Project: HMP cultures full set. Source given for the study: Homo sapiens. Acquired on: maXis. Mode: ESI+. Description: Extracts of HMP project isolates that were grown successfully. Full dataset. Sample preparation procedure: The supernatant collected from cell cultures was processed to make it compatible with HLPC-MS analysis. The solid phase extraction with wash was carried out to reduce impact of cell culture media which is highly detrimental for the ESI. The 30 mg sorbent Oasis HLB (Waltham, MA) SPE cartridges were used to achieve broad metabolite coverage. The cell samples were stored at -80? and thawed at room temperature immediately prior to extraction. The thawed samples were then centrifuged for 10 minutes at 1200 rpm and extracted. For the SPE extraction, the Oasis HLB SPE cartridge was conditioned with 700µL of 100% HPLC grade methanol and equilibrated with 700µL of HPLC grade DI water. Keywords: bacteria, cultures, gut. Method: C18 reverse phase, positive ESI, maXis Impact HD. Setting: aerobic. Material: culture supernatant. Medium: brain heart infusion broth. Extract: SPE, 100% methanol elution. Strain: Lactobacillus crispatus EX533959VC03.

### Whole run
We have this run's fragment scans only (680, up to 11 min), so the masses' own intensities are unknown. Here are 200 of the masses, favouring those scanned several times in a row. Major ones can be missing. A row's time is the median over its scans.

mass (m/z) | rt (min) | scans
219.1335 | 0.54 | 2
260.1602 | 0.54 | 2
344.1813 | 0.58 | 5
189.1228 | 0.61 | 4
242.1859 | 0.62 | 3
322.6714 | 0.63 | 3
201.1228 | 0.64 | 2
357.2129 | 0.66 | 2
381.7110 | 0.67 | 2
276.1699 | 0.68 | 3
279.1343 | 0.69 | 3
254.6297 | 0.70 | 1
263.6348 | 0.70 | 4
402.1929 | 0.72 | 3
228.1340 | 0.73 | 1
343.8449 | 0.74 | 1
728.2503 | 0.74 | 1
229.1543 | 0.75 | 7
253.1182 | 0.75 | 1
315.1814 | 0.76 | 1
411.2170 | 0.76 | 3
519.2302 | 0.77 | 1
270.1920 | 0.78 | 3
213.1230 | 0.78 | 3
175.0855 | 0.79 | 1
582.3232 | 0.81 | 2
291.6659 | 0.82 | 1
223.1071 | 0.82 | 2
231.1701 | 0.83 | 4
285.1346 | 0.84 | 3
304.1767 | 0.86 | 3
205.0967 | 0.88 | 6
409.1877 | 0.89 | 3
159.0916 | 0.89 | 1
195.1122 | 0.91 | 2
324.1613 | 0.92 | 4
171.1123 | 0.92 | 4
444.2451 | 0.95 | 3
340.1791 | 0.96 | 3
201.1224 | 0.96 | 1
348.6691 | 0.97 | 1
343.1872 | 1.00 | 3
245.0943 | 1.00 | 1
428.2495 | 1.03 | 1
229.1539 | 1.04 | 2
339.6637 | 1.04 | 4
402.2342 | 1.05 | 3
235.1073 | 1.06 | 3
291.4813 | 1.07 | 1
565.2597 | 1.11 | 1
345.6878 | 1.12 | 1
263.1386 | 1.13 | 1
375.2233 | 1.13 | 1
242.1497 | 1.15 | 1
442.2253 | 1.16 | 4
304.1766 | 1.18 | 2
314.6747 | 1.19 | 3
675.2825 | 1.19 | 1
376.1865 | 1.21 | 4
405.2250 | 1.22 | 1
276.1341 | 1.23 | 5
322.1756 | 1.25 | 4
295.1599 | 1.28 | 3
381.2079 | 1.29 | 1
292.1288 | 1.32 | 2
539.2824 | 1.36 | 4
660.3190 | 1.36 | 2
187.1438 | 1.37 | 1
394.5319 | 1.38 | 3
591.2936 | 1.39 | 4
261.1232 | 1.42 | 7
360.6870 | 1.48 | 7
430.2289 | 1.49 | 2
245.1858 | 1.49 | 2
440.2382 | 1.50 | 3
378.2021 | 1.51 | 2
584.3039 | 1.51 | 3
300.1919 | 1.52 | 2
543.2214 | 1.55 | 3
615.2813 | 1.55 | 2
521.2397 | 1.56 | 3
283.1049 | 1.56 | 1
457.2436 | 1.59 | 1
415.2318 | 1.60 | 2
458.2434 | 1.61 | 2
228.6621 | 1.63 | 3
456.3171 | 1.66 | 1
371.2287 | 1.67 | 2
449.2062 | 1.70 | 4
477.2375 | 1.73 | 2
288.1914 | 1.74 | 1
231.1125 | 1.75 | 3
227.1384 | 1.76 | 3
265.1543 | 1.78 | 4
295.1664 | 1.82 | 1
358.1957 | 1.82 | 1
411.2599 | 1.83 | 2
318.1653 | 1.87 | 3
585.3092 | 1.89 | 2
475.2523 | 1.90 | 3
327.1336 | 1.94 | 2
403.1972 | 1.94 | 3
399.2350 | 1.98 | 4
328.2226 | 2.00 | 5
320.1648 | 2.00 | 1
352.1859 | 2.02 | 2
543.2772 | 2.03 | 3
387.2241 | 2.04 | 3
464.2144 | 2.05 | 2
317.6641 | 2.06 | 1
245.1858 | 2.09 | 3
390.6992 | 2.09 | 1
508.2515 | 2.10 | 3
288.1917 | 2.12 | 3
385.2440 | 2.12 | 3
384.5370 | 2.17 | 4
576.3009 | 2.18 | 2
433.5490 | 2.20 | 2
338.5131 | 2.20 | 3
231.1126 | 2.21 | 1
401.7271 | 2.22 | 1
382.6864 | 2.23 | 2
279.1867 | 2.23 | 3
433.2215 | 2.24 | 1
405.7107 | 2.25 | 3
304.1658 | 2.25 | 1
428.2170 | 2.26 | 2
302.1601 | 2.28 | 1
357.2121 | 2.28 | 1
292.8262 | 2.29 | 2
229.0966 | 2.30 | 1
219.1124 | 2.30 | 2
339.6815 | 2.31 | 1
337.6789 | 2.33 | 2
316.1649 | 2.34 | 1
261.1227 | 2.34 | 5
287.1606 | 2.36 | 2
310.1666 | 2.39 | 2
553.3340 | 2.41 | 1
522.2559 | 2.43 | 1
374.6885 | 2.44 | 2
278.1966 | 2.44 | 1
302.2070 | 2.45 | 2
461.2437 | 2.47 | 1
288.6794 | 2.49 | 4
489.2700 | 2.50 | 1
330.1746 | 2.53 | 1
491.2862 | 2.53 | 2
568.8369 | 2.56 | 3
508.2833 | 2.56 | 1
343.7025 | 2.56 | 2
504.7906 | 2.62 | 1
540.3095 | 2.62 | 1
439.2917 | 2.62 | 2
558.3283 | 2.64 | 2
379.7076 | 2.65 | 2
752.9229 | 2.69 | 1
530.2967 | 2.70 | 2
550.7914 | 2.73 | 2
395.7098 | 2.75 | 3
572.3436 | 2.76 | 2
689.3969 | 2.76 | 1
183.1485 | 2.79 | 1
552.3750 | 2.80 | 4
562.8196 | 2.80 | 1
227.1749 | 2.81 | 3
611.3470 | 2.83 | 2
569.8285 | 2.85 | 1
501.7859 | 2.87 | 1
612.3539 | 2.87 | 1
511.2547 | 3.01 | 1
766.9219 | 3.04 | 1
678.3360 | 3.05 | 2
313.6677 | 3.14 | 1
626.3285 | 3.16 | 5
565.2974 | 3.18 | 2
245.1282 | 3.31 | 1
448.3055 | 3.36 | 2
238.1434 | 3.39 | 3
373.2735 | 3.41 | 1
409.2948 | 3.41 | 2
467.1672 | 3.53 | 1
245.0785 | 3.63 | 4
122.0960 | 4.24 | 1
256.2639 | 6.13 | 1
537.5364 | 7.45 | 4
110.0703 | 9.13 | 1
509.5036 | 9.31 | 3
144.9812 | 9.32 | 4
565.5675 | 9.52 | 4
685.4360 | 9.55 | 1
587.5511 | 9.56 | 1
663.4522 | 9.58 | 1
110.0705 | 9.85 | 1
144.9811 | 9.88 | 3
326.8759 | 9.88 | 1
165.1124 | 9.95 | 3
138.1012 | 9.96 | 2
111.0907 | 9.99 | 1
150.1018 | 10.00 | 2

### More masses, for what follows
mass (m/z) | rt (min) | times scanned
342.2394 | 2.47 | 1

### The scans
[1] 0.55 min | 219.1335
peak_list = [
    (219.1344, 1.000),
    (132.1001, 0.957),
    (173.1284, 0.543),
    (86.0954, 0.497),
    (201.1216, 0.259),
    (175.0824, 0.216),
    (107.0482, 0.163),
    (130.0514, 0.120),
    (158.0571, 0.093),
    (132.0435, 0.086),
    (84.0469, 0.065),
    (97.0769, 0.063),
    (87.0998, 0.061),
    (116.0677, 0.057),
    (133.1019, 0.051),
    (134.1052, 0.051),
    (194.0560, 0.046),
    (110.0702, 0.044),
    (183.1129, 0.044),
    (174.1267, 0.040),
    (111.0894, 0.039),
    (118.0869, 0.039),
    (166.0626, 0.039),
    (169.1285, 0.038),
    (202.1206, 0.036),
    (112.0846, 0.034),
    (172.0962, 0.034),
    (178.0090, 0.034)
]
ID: [M+H]+ of C9H18N2O4; a weak lead is Serylleucine, CC(C)CC(NC(=O)C(N)CO)C(=O)O or something close to it. Class: Carboxylic acids and derivatives.
Peak assignments: 86.0954 C5H12N+; 97.0769 C5H9N2+; 107.0482 C7H7O+; 118.0869 C5H12NO2+; 173.1284 C8H17N2O2+ loss of CH2O2; 183.1129 C9H15N2O2+ loss of 2 H2O; 201.1216 C9H17N2O3+ loss of H2O; 219.1344 precursor

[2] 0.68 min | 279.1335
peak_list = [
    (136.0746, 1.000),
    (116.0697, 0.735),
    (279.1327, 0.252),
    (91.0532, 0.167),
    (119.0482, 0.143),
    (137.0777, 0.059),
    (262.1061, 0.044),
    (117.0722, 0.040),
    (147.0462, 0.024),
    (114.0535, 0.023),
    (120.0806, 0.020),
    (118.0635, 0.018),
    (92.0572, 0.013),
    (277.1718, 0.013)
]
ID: Level 2: tyrosyl-proline | C14H18N2O4 | [M+H]+ | NC(Cc1ccc(O)cc1)C(=O)N1CCCC1C(=O)O. Belongs to Organic acids and derivatives / Carboxylic acids and derivatives.
Peak assignments: 91.0532 C7H7+ benzyl/tropylium; 114.0535 C5H8NO2+ from *N1CCCC1C(=O)O; 116.0697 C5H10NO2+ from *N1CCCC1C(=O)O; 119.0482 C8H7O+; 136.0746 C8H10NO+ tyrosine immonium; 262.1061 C14H16NO4+ loss of NH3; 279.1327 precursor

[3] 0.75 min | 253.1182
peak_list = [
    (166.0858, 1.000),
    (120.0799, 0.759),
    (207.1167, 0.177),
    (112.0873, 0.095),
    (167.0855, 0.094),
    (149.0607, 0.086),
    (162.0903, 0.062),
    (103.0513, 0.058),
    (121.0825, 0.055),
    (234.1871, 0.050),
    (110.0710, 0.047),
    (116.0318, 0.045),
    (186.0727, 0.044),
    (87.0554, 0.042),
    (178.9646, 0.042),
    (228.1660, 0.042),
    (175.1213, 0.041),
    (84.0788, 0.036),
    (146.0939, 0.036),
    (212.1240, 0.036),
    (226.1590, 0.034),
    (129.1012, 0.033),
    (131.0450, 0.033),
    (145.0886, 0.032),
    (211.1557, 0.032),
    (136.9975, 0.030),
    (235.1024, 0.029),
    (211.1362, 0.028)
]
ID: [M+H]+ of C12H16N2O4; a weak lead is Ser-phe, NC(CO)C(=O)NC(Cc1ccccc1)C(=O)O or something close to it. Class: Carboxylic acids and derivatives.
Peak assignments: 87.0554 C3H7N2O+; 162.0903 C10H12NO+ loss of C2H5NO3; 166.0858 C9H12NO2+ loss of C3H5NO2; 175.1213 C11H15N2+ loss of CH2O4

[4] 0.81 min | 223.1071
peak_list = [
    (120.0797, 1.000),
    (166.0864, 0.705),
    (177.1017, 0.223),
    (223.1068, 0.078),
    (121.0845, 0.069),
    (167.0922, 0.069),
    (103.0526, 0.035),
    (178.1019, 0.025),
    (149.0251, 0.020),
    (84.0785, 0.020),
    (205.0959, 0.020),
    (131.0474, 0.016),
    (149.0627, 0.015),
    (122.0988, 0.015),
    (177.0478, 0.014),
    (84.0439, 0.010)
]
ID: Glycyl-L-phenylalanine, C11H14N2O3, [M+H]+, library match (level 2). SMILES NCC(=O)NC(Cc1ccccc1)C(=O)O. Belongs to Organic acids and derivatives > Carboxylic acids and derivatives.
Peak assignments: 166.0864 C9H12NO2+ from *NC(Cc1ccccc1)C(=O)O; 177.1017 C10H13N2O+ loss of CH2O2; 205.0959 C11H13N2O2+ loss of H2O; 223.1068 precursor

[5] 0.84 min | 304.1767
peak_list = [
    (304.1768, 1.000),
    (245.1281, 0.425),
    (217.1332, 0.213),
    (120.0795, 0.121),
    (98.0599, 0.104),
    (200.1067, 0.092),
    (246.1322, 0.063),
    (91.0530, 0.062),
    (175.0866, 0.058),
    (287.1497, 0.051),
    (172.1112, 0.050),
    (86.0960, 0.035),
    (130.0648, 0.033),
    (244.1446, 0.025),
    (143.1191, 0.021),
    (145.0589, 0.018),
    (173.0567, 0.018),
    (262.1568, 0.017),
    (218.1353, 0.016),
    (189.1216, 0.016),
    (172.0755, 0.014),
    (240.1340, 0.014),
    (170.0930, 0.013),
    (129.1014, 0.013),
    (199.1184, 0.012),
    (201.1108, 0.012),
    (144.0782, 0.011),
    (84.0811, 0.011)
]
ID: [M+H]+ of C15H21N5O2; probably N=C(N)NCCCC1NC(=O)C(Cc2ccccc2)NC1=O or a near isomer. Class: Carboxylic acids and derivatives.
Peak assignments: 86.0960 C5H12N+; 91.0530 C7H7+; 98.0599 C5H8NO+; 130.0648 C9H8N+; 172.1112 C12H14N+; 175.0866 C10H11N2O+; 200.1067 C13H14NO+; 217.1332 C13H17N2O+ loss of C2H5N3O; 244.1446 C14H18N3O+ loss of CH4N2O; 245.1281 C14H17N2O2+ loss of CH5N3; 287.1497 C15H19N4O2+ loss of NH3; 304.1768 precursor

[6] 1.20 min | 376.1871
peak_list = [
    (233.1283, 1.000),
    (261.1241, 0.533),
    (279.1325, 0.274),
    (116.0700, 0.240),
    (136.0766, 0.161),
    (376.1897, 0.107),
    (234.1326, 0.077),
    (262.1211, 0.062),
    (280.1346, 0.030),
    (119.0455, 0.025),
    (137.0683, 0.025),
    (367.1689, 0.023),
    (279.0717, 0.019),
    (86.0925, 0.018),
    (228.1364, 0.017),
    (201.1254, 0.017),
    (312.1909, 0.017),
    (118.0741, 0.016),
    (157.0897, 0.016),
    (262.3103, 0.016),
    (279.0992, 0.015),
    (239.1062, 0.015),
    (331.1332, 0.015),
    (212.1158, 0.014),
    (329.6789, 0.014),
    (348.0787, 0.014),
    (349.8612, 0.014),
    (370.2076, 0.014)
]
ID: [M+H]+ of C19H25N3O5; probably Pro-Tyr-Pro, O=C(NC(Cc1ccc(O)cc1)C(=O)N1CCCC1C(=O)O)C1CCCN1 or a near isomer.
Peak assignments: 116.0700 C5H10NO2+; 233.1283 C13H17N2O2+; 261.1241 C14H17N2O3+; 262.1211 C18H16NO+; 279.1325 C14H19N2O4+ loss of C5H7NO; 376.1897 precursor

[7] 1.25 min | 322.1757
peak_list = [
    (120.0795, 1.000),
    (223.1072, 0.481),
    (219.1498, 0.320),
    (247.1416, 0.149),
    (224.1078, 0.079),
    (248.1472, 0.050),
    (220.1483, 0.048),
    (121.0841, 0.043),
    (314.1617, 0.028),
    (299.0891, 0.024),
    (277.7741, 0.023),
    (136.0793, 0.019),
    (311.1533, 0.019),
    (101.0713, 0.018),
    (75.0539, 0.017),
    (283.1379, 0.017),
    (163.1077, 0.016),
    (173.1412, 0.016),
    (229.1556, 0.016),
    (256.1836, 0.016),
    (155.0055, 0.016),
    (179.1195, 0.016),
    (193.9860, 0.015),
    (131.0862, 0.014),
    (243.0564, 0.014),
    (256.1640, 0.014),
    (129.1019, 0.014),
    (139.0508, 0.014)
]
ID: [M+H]+ of C16H23N3O4; probably Val-Phe-Gly, CC(C)C(N)C(=O)NC(Cc1ccccc1)C(=O)NCC(=O)O or a near isomer. Class: Polypeptides.
Peak assignments: 219.1498 C13H19N2O+; 223.1072 C11H15N2O3+ loss of C5H9NO; 247.1416 C14H19N2O2+ loss of C2H5NO2

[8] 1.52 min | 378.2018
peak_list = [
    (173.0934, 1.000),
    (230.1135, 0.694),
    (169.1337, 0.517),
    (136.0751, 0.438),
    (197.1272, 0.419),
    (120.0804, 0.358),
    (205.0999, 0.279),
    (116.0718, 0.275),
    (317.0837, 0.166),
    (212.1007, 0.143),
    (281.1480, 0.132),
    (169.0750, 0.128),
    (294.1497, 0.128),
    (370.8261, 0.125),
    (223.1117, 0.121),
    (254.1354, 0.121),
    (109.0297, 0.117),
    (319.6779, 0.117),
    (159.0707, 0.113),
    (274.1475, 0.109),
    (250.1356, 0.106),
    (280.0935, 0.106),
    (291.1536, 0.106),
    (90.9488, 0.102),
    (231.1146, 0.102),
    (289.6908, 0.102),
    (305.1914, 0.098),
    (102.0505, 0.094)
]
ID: [M+H]+ of C19H27N3O5; a weak lead is Tyr-Val-Pro, CC(C)C(NC(=O)C(N)Cc1ccc(O)cc1)C(=O)N1CCCC1C(=O)O or something close to it. Class: Carboxylic acids and derivatives. A better scan would help confirm this.
Peak assignments: 136.0751 C8H10NO+; 169.0750 C11H9N2+; 169.1337 C9H17N2O+; 173.0934 C10H11N3+•; 197.1272 C10H17N2O2+; 205.0999 C16H13+; 223.1117 C16H15O+; 230.1135 C9H16N3O4+; 250.1356 C18H18O+•; 280.0935 C12H14N3O5+ loss of C7H14; 281.1480 C14H21N2O4+ loss of C5H7NO

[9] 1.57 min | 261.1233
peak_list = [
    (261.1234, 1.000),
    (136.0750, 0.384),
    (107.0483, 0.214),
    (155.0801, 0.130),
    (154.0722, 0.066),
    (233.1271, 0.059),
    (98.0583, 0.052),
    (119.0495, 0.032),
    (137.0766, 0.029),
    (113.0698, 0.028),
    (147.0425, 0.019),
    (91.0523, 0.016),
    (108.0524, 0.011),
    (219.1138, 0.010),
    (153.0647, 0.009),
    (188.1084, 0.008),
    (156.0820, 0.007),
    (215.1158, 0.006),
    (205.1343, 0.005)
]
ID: Putatively cyclo(tyrosyl-prolyl) (C14H16N2O3, [M+H]+): O=C1C(Cc2ccc(O)cc2)N=C(O)C2CCCN12. Class: Carboxylic acids and derivatives.
Peak assignments: 107.0483 C7H7O+ hydroxybenzyl; 113.0698 C5H9N2O+; 119.0495 C8H7O+; 136.0750 C8H10NO+ tyrosine immonium; 147.0425 C9H7O2+; 153.0647 C7H9N2O2+ from *C1N=C(O)C2CCCN2C1=O; 154.0722 C7H10N2O2+•; 155.0801 C7H11N2O2+ from *C1N=C(O)C2CCCN2C1=O; 233.1271 C13H17N2O2+ loss of CO; 261.1234 precursor

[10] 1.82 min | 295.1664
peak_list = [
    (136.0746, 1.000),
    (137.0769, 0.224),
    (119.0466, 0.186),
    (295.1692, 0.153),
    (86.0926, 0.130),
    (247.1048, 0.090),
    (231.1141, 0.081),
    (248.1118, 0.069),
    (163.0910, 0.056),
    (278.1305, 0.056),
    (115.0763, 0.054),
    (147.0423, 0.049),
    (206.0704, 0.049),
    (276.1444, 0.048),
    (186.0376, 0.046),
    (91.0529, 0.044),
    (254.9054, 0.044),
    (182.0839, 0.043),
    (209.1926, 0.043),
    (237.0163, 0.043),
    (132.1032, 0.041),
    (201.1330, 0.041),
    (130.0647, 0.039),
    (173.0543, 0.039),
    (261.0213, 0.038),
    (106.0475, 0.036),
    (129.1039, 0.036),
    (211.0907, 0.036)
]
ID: [M+H]+ of C15H22N2O4; a weak lead is H-Tyr-Leu-OH, CC(C)CC(NC(=O)C(N)Cc1ccc(O)cc1)C(=O)O or something close to it. Class: Carboxylic acids and derivatives.
Peak assignments: 91.0529 C7H7+; 136.0746 C8H10NO+

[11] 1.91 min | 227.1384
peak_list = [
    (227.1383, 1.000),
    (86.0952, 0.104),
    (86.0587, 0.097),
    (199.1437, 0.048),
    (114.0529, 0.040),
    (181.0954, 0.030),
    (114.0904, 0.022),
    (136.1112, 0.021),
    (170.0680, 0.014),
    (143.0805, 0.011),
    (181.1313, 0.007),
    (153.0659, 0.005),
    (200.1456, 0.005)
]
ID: Level 2: cyclo(L-Leu-L-4-Hyp) | C11H18N2O3 | [M+H]+ | CC(C)CC1NC(=O)C2CC(O)CN2C1=O Stereochemistry is not determined. Belongs to Organic acids and derivatives / Carboxylic acids and derivatives.
Peak assignments: 86.0587 C4H8NO+; 86.0952 C5H12N+; 114.0904 C6H12NO+; 136.1112 C9H14N+ loss of C2H5NO3; 143.0805 C6H11N2O2+ loss of C5H8O; 199.1437 C10H19N2O2+ loss of CO; 227.1383 precursor

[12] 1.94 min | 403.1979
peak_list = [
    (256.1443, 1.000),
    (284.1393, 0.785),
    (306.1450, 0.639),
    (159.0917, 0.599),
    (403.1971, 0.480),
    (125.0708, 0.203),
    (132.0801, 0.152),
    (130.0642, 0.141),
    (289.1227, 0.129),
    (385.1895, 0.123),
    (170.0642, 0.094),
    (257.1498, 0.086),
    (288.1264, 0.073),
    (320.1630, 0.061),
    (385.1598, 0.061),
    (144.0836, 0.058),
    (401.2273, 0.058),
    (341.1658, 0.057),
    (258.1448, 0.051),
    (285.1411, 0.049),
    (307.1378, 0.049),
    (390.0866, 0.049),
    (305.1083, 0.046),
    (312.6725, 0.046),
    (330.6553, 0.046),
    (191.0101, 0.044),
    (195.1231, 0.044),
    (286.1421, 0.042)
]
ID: [M+H]+ of C20H26N4O5; a weak lead is CC(O)C(NC(=O)C(Cc1c[nH]c2ccccc12)NC(=O)C1CCCN1)C(=O)O or something close to it. Class: Carboxylic acids and derivatives.
Peak assignments: 125.0708 C6H9N2O+; 130.0642 C9H8N+; 132.0801 C9H10N+; 159.0917 C10H11N2+; 256.1443 C15H18N3O+; 258.1448 C11H20N3O4+; 284.1393 C16H18N3O2+; 306.1450 C15H20N3O4+ loss of C5H7NO; 307.1378 C14H19N4O4+ loss of C6H8O; 403.1971 precursor

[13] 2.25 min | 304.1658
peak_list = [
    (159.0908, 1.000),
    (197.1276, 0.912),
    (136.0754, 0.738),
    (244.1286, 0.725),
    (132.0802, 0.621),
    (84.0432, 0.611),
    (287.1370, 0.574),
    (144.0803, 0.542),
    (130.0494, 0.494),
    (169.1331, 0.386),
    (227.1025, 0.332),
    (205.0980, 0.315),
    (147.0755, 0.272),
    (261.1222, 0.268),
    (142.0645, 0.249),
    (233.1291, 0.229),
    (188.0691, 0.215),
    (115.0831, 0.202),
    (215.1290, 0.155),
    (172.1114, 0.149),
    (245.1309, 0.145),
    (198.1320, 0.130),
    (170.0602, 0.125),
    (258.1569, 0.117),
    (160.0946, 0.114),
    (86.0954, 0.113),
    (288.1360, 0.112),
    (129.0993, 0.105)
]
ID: [M+H]+ of C16H21N3O3; a weak lead is Val-trp, CC(C)C(N)C(=O)NC(Cc1c[nH]c2ccccc12)C(=O)O or something close to it. Class: Carboxylic acids and derivatives.
Peak assignments: 84.0432 C4H6NO+; 86.0954 C5H12N+; 130.0494 C5H8NO3+; 132.0802 C9H10N+; 136.0754 C8H10NO+; 142.0645 C10H8N+; 144.0803 C10H10N+; 147.0755 C5H11N2O3+; 159.0908 C10H11N2+; 169.1331 C9H17N2O+; 170.0602 C11H8NO+; 172.1114 C12H14N+; 188.0691 C11H10NO2+; 197.1276 C10H17N2O2+; 205.0980 C11H13N2O2+ loss of C5H9NO; 215.1290 C14H17NO+•; 233.1291 C13H17N2O2+ loss of C3H5NO; 261.1222 C14H17N2O3+ loss of C2H5N; 287.1370 C16H19N2O3+ loss of NH3
Possible structures for C16H21N3O3 [M+H]+ (probability): Val-trp, CC(C)C(N)C(=O)NC(Cc1c[nH]c2ccccc12)C(=O)O: 0.20; tryptophylvaline, CC(C)C(NC(=O)C(N)Cc1c[nH]c2ccccc12)C(=O)O: 0.17; none of these: 0.63

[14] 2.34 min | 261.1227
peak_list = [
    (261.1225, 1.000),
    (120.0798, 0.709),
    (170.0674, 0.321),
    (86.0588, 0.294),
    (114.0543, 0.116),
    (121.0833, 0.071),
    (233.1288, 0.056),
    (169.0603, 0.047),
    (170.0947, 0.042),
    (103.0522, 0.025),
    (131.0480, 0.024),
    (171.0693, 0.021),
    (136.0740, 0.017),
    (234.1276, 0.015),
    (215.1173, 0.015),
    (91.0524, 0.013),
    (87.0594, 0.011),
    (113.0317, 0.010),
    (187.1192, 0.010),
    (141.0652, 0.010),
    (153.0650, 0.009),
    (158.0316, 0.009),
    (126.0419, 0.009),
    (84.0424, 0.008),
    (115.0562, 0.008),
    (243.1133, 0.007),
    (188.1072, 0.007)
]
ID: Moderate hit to cyclo(Phe-4-Hyp), O=C1NC(Cc2ccccc2)C(=O)N2CC(O)CC12; C14H16N2O3 as [M+H]+. The formula is firmer than the structure. Class: Organic acids and derivatives > Carboxylic acids and derivatives.
Peak assignments: 114.0543 C5H8NO2+; 131.0480 C9H7O+; 170.0674 C7H10N2O3+•; 215.1173 C13H15N2O+ loss of CH2O2; 233.1288 C13H17N2O2+ loss of CO; 261.1225 precursor

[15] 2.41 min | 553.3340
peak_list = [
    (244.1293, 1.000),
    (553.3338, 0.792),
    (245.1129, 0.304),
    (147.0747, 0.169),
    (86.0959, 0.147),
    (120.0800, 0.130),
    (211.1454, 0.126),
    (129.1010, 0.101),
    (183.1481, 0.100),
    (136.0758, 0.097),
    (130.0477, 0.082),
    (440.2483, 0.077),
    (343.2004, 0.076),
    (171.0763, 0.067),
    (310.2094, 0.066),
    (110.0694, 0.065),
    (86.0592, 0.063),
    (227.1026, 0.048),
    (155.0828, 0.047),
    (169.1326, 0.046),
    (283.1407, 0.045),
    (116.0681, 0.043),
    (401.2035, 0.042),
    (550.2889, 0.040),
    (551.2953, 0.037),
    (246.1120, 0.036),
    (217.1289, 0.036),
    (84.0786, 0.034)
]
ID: [M+H]+ of C26H44N6O7; a weak lead is CC(C)CC(N)C(=O)N1CCCC1C(=O)NC(C(=O)N1CCCC1C(=O)NC(CCC(N)=O)C(=O)O)C(C)C or something close to it.
Peak assignments: 86.0592 C4H8NO+; 86.0959 C5H12N+; 129.1010 C6H13N2O+; 136.0758 C8H10NO+; 169.1326 C9H17N2O+; 171.0763 C7H11N2O3+; 183.1481 C10H19N2O+; 244.1293 C10H18N3O4+; 343.2004 C20H27N2O3+; 401.2035 C17H29N4O7+; 440.2483 C20H34N5O6+; 553.3338 precursor

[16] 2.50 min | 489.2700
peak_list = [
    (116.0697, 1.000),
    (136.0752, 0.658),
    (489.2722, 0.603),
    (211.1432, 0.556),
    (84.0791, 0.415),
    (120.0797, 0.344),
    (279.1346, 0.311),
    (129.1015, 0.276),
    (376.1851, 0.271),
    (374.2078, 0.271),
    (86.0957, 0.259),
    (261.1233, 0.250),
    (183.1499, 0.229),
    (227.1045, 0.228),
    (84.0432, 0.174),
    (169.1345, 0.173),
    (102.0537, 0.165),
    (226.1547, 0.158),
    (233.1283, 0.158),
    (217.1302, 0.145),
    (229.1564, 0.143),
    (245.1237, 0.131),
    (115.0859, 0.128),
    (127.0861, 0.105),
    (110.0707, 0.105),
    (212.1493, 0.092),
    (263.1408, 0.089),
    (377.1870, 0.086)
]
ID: [M+H]+ of C25H36N4O6; a weak lead is CC(C)CC(N)C(=O)N1CCCC1C(=O)NC(Cc1ccc(O)cc1)C(=O)N1CCCC1C(=O)O or something close to it. Class: Polypeptides.
Peak assignments: 84.0432 C4H6NO+; 86.0957 C5H12N+; 110.0707 C5H8N3+; 115.0859 C5H11N2O+; 116.0697 C5H10NO2+; 127.0861 C6H11N2O+; 129.1015 C6H13N2O+; 136.0752 C8H10NO+; 183.1499 C10H19N2O+; 211.1432 C11H19N2O2+; 226.1547 C11H20N3O2+; 233.1283 C13H17N2O2+; 245.1237 C9H17N4O4+; 261.1233 C14H17N2O3+; 279.1346 C14H19N2O4+; 374.2078 C20H28N3O4+; 376.1851 C19H26N3O5+; 489.2722 precursor
Possible structures for C25H36N4O6 [M+H]+ (probability): CC(C)CC(N)C(=O)N1CCCC1C(=O)NC(Cc1ccc(O)cc1)C(=O)N1CCCC1C(=O)O: 0.21; CCC(C)C(N)C(=O)N1CCCC1C(=O)NC(Cc1ccc(O)cc1)C(=O)N1CCCC1C(=O)O (in silico): 0.04; none of these: 0.75

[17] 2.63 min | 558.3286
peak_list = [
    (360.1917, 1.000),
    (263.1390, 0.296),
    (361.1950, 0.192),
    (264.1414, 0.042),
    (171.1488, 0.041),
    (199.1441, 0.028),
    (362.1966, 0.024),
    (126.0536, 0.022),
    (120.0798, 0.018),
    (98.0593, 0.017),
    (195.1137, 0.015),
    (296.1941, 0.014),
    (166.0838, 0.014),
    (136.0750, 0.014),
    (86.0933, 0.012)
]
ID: [M+H]+ of C29H43N5O6; probably CC(C)C(N)C(=O)NC(C(=O)N1CCCC1C(=O)N1CCCC1C(=O)NC(Cc1ccccc1)C(=O)O)C(C)C or a near isomer. Class: Polypeptides.
Peak assignments: 171.1488 C9H19N2O+; 263.1390 C14H19N2O3+; 360.1917 C19H26N3O4+

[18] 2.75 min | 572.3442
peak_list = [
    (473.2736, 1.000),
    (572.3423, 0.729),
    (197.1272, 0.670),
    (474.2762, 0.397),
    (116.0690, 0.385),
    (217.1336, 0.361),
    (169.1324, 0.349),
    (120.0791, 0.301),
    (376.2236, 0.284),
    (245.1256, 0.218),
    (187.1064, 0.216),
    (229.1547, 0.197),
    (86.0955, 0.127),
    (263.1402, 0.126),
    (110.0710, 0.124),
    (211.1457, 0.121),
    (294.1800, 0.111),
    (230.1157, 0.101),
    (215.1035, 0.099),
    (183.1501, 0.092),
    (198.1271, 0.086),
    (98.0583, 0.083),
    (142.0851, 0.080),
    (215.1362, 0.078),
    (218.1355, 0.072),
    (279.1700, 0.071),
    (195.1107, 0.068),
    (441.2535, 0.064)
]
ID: [M+H]+ of C30H45N5O6; a weak lead is CC(C)CC(NC(=O)C(Cc1ccccc1)NC(=O)C1CCCN1C(=O)C1CCCN1C(=O)C(N)C(C)C)C(=O)O or something close to it. Class: Polypeptides.
Peak assignments: 86.0955 C5H12N+; 110.0710 C5H8N3+; 142.0851 C7H12NO2+; 169.1324 C9H17N2O+; 183.1501 C10H19N2O+; 187.1064 C8H15N2O3+; 197.1272 C10H17N2O2+; 198.1271 C14H16N+; 215.1035 C9H15N2O4+; 217.1336 C13H17N2O+; 229.1547 C11H21N2O3+; 279.1700 C15H23N2O3+; 294.1800 C15H24N3O3+; 441.2535 C29H33N2O2+; 473.2736 C25H37N4O5+ loss of C5H9NO; 572.3423 precursor

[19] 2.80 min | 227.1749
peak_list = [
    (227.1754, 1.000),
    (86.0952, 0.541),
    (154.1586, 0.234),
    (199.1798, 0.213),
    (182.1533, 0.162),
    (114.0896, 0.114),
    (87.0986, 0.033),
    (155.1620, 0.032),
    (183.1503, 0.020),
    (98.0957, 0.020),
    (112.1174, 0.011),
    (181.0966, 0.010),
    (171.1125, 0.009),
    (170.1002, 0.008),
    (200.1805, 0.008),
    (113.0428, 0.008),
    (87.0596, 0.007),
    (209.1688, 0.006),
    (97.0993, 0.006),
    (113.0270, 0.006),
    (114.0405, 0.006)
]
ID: [M+H]+ of C12H22N2O2; a weak lead is Cyclo(L-leucyl-leucyl), CC(C)CC1NC(=O)C(CC(C)C)NC1=O or something close to it. Class: Carboxylic acids and derivatives.
Peak assignments: 86.0952 C5H12N+; 154.1586 C10H20N+ loss of C2H3NO2; 182.1533 C11H20NO+ loss of CH3NO; 199.1798 C11H23N2O+ loss of CO; 227.1754 precursor

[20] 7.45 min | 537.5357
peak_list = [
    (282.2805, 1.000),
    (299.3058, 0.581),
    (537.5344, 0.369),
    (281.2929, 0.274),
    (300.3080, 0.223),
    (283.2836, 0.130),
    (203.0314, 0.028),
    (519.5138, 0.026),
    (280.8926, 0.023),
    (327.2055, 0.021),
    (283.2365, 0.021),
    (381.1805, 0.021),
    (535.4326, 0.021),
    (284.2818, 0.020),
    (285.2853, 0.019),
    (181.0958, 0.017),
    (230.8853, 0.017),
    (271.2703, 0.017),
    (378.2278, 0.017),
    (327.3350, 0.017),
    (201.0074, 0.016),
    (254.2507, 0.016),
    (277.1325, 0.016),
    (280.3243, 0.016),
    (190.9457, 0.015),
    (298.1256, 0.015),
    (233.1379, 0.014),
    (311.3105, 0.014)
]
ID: [M+H]+ of C34H68N2O2; a weak lead is N-[2-(hexadecanoylamino)ethyl]hexadecanamide, CCCCCCCCCCCCCCCC(=O)NCCNC(=O)CCCCCCCCCCCCCCC or something close to it. Class: Fatty Acyls.
Peak assignments: 281.2929 C18H37N2+; 282.2805 C18H36NO+; 299.3058 C18H39N2O+; 537.5344 precursor

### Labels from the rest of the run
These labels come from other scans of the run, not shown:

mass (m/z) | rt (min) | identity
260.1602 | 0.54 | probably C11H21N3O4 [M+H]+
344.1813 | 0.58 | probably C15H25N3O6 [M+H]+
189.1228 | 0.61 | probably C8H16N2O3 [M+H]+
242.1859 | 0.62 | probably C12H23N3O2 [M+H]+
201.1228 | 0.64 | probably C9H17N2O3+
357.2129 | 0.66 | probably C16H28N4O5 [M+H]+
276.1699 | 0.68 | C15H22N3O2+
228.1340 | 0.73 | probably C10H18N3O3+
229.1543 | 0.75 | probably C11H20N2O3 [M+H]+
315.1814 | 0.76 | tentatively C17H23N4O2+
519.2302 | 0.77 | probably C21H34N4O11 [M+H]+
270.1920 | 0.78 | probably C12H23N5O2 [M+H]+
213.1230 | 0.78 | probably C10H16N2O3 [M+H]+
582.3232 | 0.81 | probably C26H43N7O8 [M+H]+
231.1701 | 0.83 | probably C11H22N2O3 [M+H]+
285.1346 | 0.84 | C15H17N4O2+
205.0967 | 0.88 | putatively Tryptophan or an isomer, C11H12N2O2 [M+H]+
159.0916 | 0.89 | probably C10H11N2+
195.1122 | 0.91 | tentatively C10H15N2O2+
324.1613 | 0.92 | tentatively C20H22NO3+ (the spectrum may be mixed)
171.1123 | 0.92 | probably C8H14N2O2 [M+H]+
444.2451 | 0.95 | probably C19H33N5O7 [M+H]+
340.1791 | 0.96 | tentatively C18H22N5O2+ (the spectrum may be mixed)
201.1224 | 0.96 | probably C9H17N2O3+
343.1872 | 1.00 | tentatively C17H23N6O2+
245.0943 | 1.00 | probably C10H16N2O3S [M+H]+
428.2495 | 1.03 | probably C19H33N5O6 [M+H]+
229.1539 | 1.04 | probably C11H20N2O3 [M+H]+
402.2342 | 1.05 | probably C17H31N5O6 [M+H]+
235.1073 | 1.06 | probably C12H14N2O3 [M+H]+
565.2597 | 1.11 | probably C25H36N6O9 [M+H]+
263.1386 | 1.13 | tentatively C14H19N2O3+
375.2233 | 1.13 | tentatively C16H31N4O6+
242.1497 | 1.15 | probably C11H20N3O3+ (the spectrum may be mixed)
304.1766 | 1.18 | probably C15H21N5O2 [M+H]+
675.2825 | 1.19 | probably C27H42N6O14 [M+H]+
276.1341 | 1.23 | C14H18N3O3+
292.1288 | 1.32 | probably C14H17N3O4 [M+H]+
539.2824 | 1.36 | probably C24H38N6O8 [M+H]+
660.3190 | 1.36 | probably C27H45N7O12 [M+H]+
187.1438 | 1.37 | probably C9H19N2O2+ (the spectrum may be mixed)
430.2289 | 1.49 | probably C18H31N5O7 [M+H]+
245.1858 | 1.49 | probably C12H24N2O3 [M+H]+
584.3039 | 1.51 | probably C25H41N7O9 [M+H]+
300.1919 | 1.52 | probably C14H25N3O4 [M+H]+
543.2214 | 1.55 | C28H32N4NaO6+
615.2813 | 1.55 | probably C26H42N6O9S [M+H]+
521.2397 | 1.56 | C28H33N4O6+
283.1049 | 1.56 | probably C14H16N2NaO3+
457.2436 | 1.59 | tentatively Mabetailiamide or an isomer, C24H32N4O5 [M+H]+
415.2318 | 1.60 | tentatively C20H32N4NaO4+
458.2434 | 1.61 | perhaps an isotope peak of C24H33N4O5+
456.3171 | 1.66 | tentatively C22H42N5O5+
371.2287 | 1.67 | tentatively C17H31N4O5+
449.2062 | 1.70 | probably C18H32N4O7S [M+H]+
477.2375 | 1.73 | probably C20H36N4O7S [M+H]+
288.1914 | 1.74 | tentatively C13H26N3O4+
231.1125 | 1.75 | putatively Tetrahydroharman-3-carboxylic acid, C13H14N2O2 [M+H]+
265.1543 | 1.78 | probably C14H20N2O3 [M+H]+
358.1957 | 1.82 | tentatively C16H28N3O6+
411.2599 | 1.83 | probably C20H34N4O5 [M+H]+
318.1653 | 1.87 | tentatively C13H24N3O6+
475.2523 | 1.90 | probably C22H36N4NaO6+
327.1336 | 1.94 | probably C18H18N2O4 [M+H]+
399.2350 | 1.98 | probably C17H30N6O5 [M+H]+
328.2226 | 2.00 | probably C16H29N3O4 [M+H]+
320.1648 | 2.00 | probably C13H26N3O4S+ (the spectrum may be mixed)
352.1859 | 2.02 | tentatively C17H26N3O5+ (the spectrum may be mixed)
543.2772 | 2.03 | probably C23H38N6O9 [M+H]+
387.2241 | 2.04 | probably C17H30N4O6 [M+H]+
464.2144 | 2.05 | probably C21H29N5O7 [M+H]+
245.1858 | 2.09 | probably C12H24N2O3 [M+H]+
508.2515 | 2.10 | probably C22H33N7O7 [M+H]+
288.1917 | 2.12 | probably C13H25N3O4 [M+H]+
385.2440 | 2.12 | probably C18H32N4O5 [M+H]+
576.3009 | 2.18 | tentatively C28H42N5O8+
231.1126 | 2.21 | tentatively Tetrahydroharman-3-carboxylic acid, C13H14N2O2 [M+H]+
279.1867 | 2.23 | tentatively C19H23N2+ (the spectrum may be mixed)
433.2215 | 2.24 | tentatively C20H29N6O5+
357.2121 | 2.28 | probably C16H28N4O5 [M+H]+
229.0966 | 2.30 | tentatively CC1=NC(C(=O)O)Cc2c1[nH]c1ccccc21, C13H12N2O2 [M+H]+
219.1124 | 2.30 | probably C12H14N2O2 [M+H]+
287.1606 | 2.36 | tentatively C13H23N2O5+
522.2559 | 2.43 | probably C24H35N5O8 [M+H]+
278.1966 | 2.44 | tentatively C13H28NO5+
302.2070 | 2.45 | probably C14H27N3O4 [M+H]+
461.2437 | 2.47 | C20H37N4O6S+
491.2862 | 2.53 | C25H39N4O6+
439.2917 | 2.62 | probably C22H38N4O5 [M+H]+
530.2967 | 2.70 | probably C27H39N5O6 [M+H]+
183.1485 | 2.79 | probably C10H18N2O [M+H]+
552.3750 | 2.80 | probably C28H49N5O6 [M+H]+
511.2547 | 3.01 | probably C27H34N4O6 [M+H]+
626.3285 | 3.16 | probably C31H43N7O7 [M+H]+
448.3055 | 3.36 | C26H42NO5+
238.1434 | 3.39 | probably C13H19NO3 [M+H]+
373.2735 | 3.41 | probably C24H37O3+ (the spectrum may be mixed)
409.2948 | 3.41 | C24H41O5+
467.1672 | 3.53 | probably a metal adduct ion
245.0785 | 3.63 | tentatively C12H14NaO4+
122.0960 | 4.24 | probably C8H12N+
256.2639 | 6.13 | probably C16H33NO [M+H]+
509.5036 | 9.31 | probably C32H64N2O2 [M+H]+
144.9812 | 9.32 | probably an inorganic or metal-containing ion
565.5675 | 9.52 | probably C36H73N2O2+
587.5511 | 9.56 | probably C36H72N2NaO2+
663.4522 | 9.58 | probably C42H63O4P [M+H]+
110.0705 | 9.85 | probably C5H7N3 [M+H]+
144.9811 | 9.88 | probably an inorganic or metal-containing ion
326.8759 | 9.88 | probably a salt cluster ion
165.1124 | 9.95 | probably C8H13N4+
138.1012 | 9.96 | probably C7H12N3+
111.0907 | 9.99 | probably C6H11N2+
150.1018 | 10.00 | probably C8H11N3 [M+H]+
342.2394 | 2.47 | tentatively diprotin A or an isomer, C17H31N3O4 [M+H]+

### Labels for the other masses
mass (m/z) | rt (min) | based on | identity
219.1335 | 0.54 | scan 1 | tentatively Serylleucine or an isomer, C9H18N2O4 [M+H]+
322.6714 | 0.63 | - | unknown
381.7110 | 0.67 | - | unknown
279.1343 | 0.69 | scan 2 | putatively tyrosyl-proline, C14H18N2O4 [M+H]+
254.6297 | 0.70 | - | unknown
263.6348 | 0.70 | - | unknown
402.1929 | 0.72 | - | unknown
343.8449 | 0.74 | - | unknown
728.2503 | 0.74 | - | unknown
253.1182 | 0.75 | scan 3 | tentatively Ser-phe or an isomer, C12H16N2O4 [M+H]+
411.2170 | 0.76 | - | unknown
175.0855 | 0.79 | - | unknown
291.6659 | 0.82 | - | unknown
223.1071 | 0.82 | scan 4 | putatively Glycyl-L-phenylalanine, C11H14N2O3 [M+H]+
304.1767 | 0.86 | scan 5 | likely N=C(N)NCCCC1NC(=O)C(Cc2ccccc2)NC1=O or an isomer, C15H21N5O2 [M+H]+
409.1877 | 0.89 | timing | probably [2M+H]+ of the molecule that gives 205.0967 (putatively Tryptophan or an isomer)
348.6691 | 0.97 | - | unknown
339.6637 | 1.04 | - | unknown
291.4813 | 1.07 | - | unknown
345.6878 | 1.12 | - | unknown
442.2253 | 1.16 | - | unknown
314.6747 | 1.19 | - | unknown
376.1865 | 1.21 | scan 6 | likely Pro-Tyr-Pro or an isomer, C19H25N3O5 [M+H]+
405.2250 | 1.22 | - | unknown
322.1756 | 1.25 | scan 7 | likely Val-Phe-Gly or an isomer, C16H23N3O4 [M+H]+
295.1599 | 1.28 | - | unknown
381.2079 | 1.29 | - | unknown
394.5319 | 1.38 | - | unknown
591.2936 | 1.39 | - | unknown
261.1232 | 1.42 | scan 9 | putatively cyclo(tyrosyl-prolyl), C14H16N2O3 [M+H]+
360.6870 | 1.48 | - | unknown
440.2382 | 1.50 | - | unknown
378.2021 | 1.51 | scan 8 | tentatively Tyr-Val-Pro or an isomer, C19H27N3O5 [M+H]+
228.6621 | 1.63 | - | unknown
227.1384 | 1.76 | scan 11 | putatively cyclo(L-Leu-L-4-Hyp) or an isomer, C11H18N2O3 [M+H]+
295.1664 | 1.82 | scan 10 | tentatively H-Tyr-Leu-OH or an isomer, C15H22N2O4 [M+H]+
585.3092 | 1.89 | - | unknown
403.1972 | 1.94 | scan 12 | tentatively CC(O)C(NC(=O)C(Cc1c[nH]c2ccccc12)NC(=O)C1CCCN1)C(=O)O or an isomer, C20H26N4O5 [M+H]+
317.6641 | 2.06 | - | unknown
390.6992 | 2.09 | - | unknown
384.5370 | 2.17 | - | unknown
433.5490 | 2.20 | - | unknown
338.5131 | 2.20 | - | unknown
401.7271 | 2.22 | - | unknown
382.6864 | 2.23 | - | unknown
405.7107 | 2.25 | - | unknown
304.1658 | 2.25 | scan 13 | tentatively Val-trp or an isomer, C16H21N3O3 [M+H]+
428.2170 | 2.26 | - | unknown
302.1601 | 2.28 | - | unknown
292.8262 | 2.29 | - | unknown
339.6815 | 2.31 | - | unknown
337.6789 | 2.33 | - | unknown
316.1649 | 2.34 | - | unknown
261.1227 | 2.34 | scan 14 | tentatively cyclo(Phe-4-Hyp) or an isomer, C14H16N2O3 [M+H]+
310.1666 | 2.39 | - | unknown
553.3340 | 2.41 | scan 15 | tentatively CC(C)CC(N)C(=O)N1CCCC1C(=O)NC(C(=O)N1CCCC1C(=O)NC(CCC(N)=O)C(=O)O)C(C)C or an isomer, C26H44N6O7 [M+H]+
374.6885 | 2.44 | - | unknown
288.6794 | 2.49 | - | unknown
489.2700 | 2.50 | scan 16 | tentatively CC(C)CC(N)C(=O)N1CCCC1C(=O)NC(Cc1ccc(O)cc1)C(=O)N1CCCC1C(=O)O or an isomer, C25H36N4O6 [M+H]+
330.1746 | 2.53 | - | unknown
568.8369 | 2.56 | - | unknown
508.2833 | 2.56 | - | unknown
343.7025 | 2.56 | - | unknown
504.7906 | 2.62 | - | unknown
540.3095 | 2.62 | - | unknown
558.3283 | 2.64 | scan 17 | likely CC(C)C(N)C(=O)NC(C(=O)N1CCCC1C(=O)N1CCCC1C(=O)NC(Cc1ccccc1)C(=O)O)C(C)C or an isomer, C29H43N5O6 [M+H]+
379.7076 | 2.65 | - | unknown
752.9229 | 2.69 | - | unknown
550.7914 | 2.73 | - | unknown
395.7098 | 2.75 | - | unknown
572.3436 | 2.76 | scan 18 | tentatively CC(C)CC(NC(=O)C(Cc1ccccc1)NC(=O)C1CCCN1C(=O)C1CCCN1C(=O)C(N)C(C)C)C(=O)O or an isomer, C30H45N5O6 [M+H]+
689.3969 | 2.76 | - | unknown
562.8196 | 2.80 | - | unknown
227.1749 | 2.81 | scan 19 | tentatively Cyclo(L-leucyl-leucyl) or an isomer, C12H22N2O2 [M+H]+
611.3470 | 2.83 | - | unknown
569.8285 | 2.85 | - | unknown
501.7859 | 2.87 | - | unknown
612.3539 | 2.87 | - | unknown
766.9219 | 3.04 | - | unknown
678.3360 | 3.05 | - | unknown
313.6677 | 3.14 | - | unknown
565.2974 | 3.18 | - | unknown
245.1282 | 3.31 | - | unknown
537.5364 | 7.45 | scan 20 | tentatively N-[2-(hexadecanoylamino)ethyl]hexadecanamide or an isomer, C34H68N2O2 [M+H]+, usually a lab contaminant
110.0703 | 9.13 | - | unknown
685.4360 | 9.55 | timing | probably [M+Na]+ of the molecule that gives 663.4522 (C42H63O4P)

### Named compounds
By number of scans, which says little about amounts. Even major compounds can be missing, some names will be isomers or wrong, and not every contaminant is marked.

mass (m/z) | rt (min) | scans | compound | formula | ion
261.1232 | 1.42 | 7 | putatively cyclo(tyrosyl-prolyl) | C14H16N2O3 | [M+H]+
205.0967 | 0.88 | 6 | putatively Tryptophan or an isomer | C11H12N2O2 | [M+H]+
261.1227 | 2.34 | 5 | tentatively cyclo(Phe-4-Hyp) or an isomer | C14H16N2O3 | [M+H]+
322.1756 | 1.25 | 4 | likely Val-Phe-Gly or an isomer | C16H23N3O4 | [M+H]+
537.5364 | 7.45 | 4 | tentatively N-[2-(hexadecanoylamino)ethyl]hexadecanamide or an isomer, usually a lab contaminant | C34H68N2O2 | [M+H]+
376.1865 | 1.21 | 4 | likely Pro-Tyr-Pro or an isomer | C19H25N3O5 | [M+H]+
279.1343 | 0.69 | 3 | putatively tyrosyl-proline | C14H18N2O4 | [M+H]+
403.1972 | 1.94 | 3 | tentatively CC(O)C(NC(=O)C(Cc1c[nH]c2ccccc12)NC(=O)C1CCCN1)C(=O)O or an isomer | C20H26N4O5 | [M+H]+
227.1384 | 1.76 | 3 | putatively cyclo(L-Leu-L-4-Hyp) or an isomer | C11H18N2O3 | [M+H]+
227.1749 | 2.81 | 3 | tentatively Cyclo(L-leucyl-leucyl) or an isomer | C12H22N2O2 | [M+H]+
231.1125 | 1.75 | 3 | putatively Tetrahydroharman-3-carboxylic acid | C13H14N2O2 | [M+H]+
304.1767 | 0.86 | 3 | likely N=C(N)NCCCC1NC(=O)C(Cc2ccccc2)NC1=O or an isomer | C15H21N5O2 | [M+H]+
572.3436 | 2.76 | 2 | tentatively CC(C)CC(NC(=O)C(Cc1ccccc1)NC(=O)C1CCCN1C(=O)C1CCCN1C(=O)C(N)C(C)C)C(=O)O or an isomer | C30H45N5O6 | [M+H]+
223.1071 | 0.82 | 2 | putatively Glycyl-L-phenylalanine | C11H14N2O3 | [M+H]+
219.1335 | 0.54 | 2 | tentatively Serylleucine or an isomer | C9H18N2O4 | [M+H]+
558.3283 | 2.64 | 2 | likely CC(C)C(N)C(=O)NC(C(=O)N1CCCC1C(=O)N1CCCC1C(=O)NC(Cc1ccccc1)C(=O)O)C(C)C or an isomer | C29H43N5O6 | [M+H]+
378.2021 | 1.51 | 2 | tentatively Tyr-Val-Pro or an isomer | C19H27N3O5 | [M+H]+
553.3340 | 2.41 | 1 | tentatively CC(C)CC(N)C(=O)N1CCCC1C(=O)NC(C(=O)N1CCCC1C(=O)NC(CCC(N)=O)C(=O)O)C(C)C or an isomer | C26H44N6O7 | [M+H]+
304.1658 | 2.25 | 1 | tentatively Val-trp or an isomer | C16H21N3O3 | [M+H]+
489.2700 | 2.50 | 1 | tentatively CC(C)CC(N)C(=O)N1CCCC1C(=O)NC(Cc1ccc(O)cc1)C(=O)N1CCCC1C(=O)O or an isomer | C25H36N4O6 | [M+H]+
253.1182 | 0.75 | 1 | tentatively Ser-phe or an isomer | C12H16N2O4 | [M+H]+
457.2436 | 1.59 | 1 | tentatively Mabetailiamide or an isomer | C24H32N4O5 | [M+H]+
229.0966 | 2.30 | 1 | tentatively CC1=NC(C(=O)O)Cc2c1[nH]c1ccccc21 | C13H12N2O2 | [M+H]+
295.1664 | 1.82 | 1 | tentatively H-Tyr-Leu-OH or an isomer | C15H22N2O4 | [M+H]+
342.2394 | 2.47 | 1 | tentatively diprotin A or an isomer | C17H31N3O4 | [M+H]+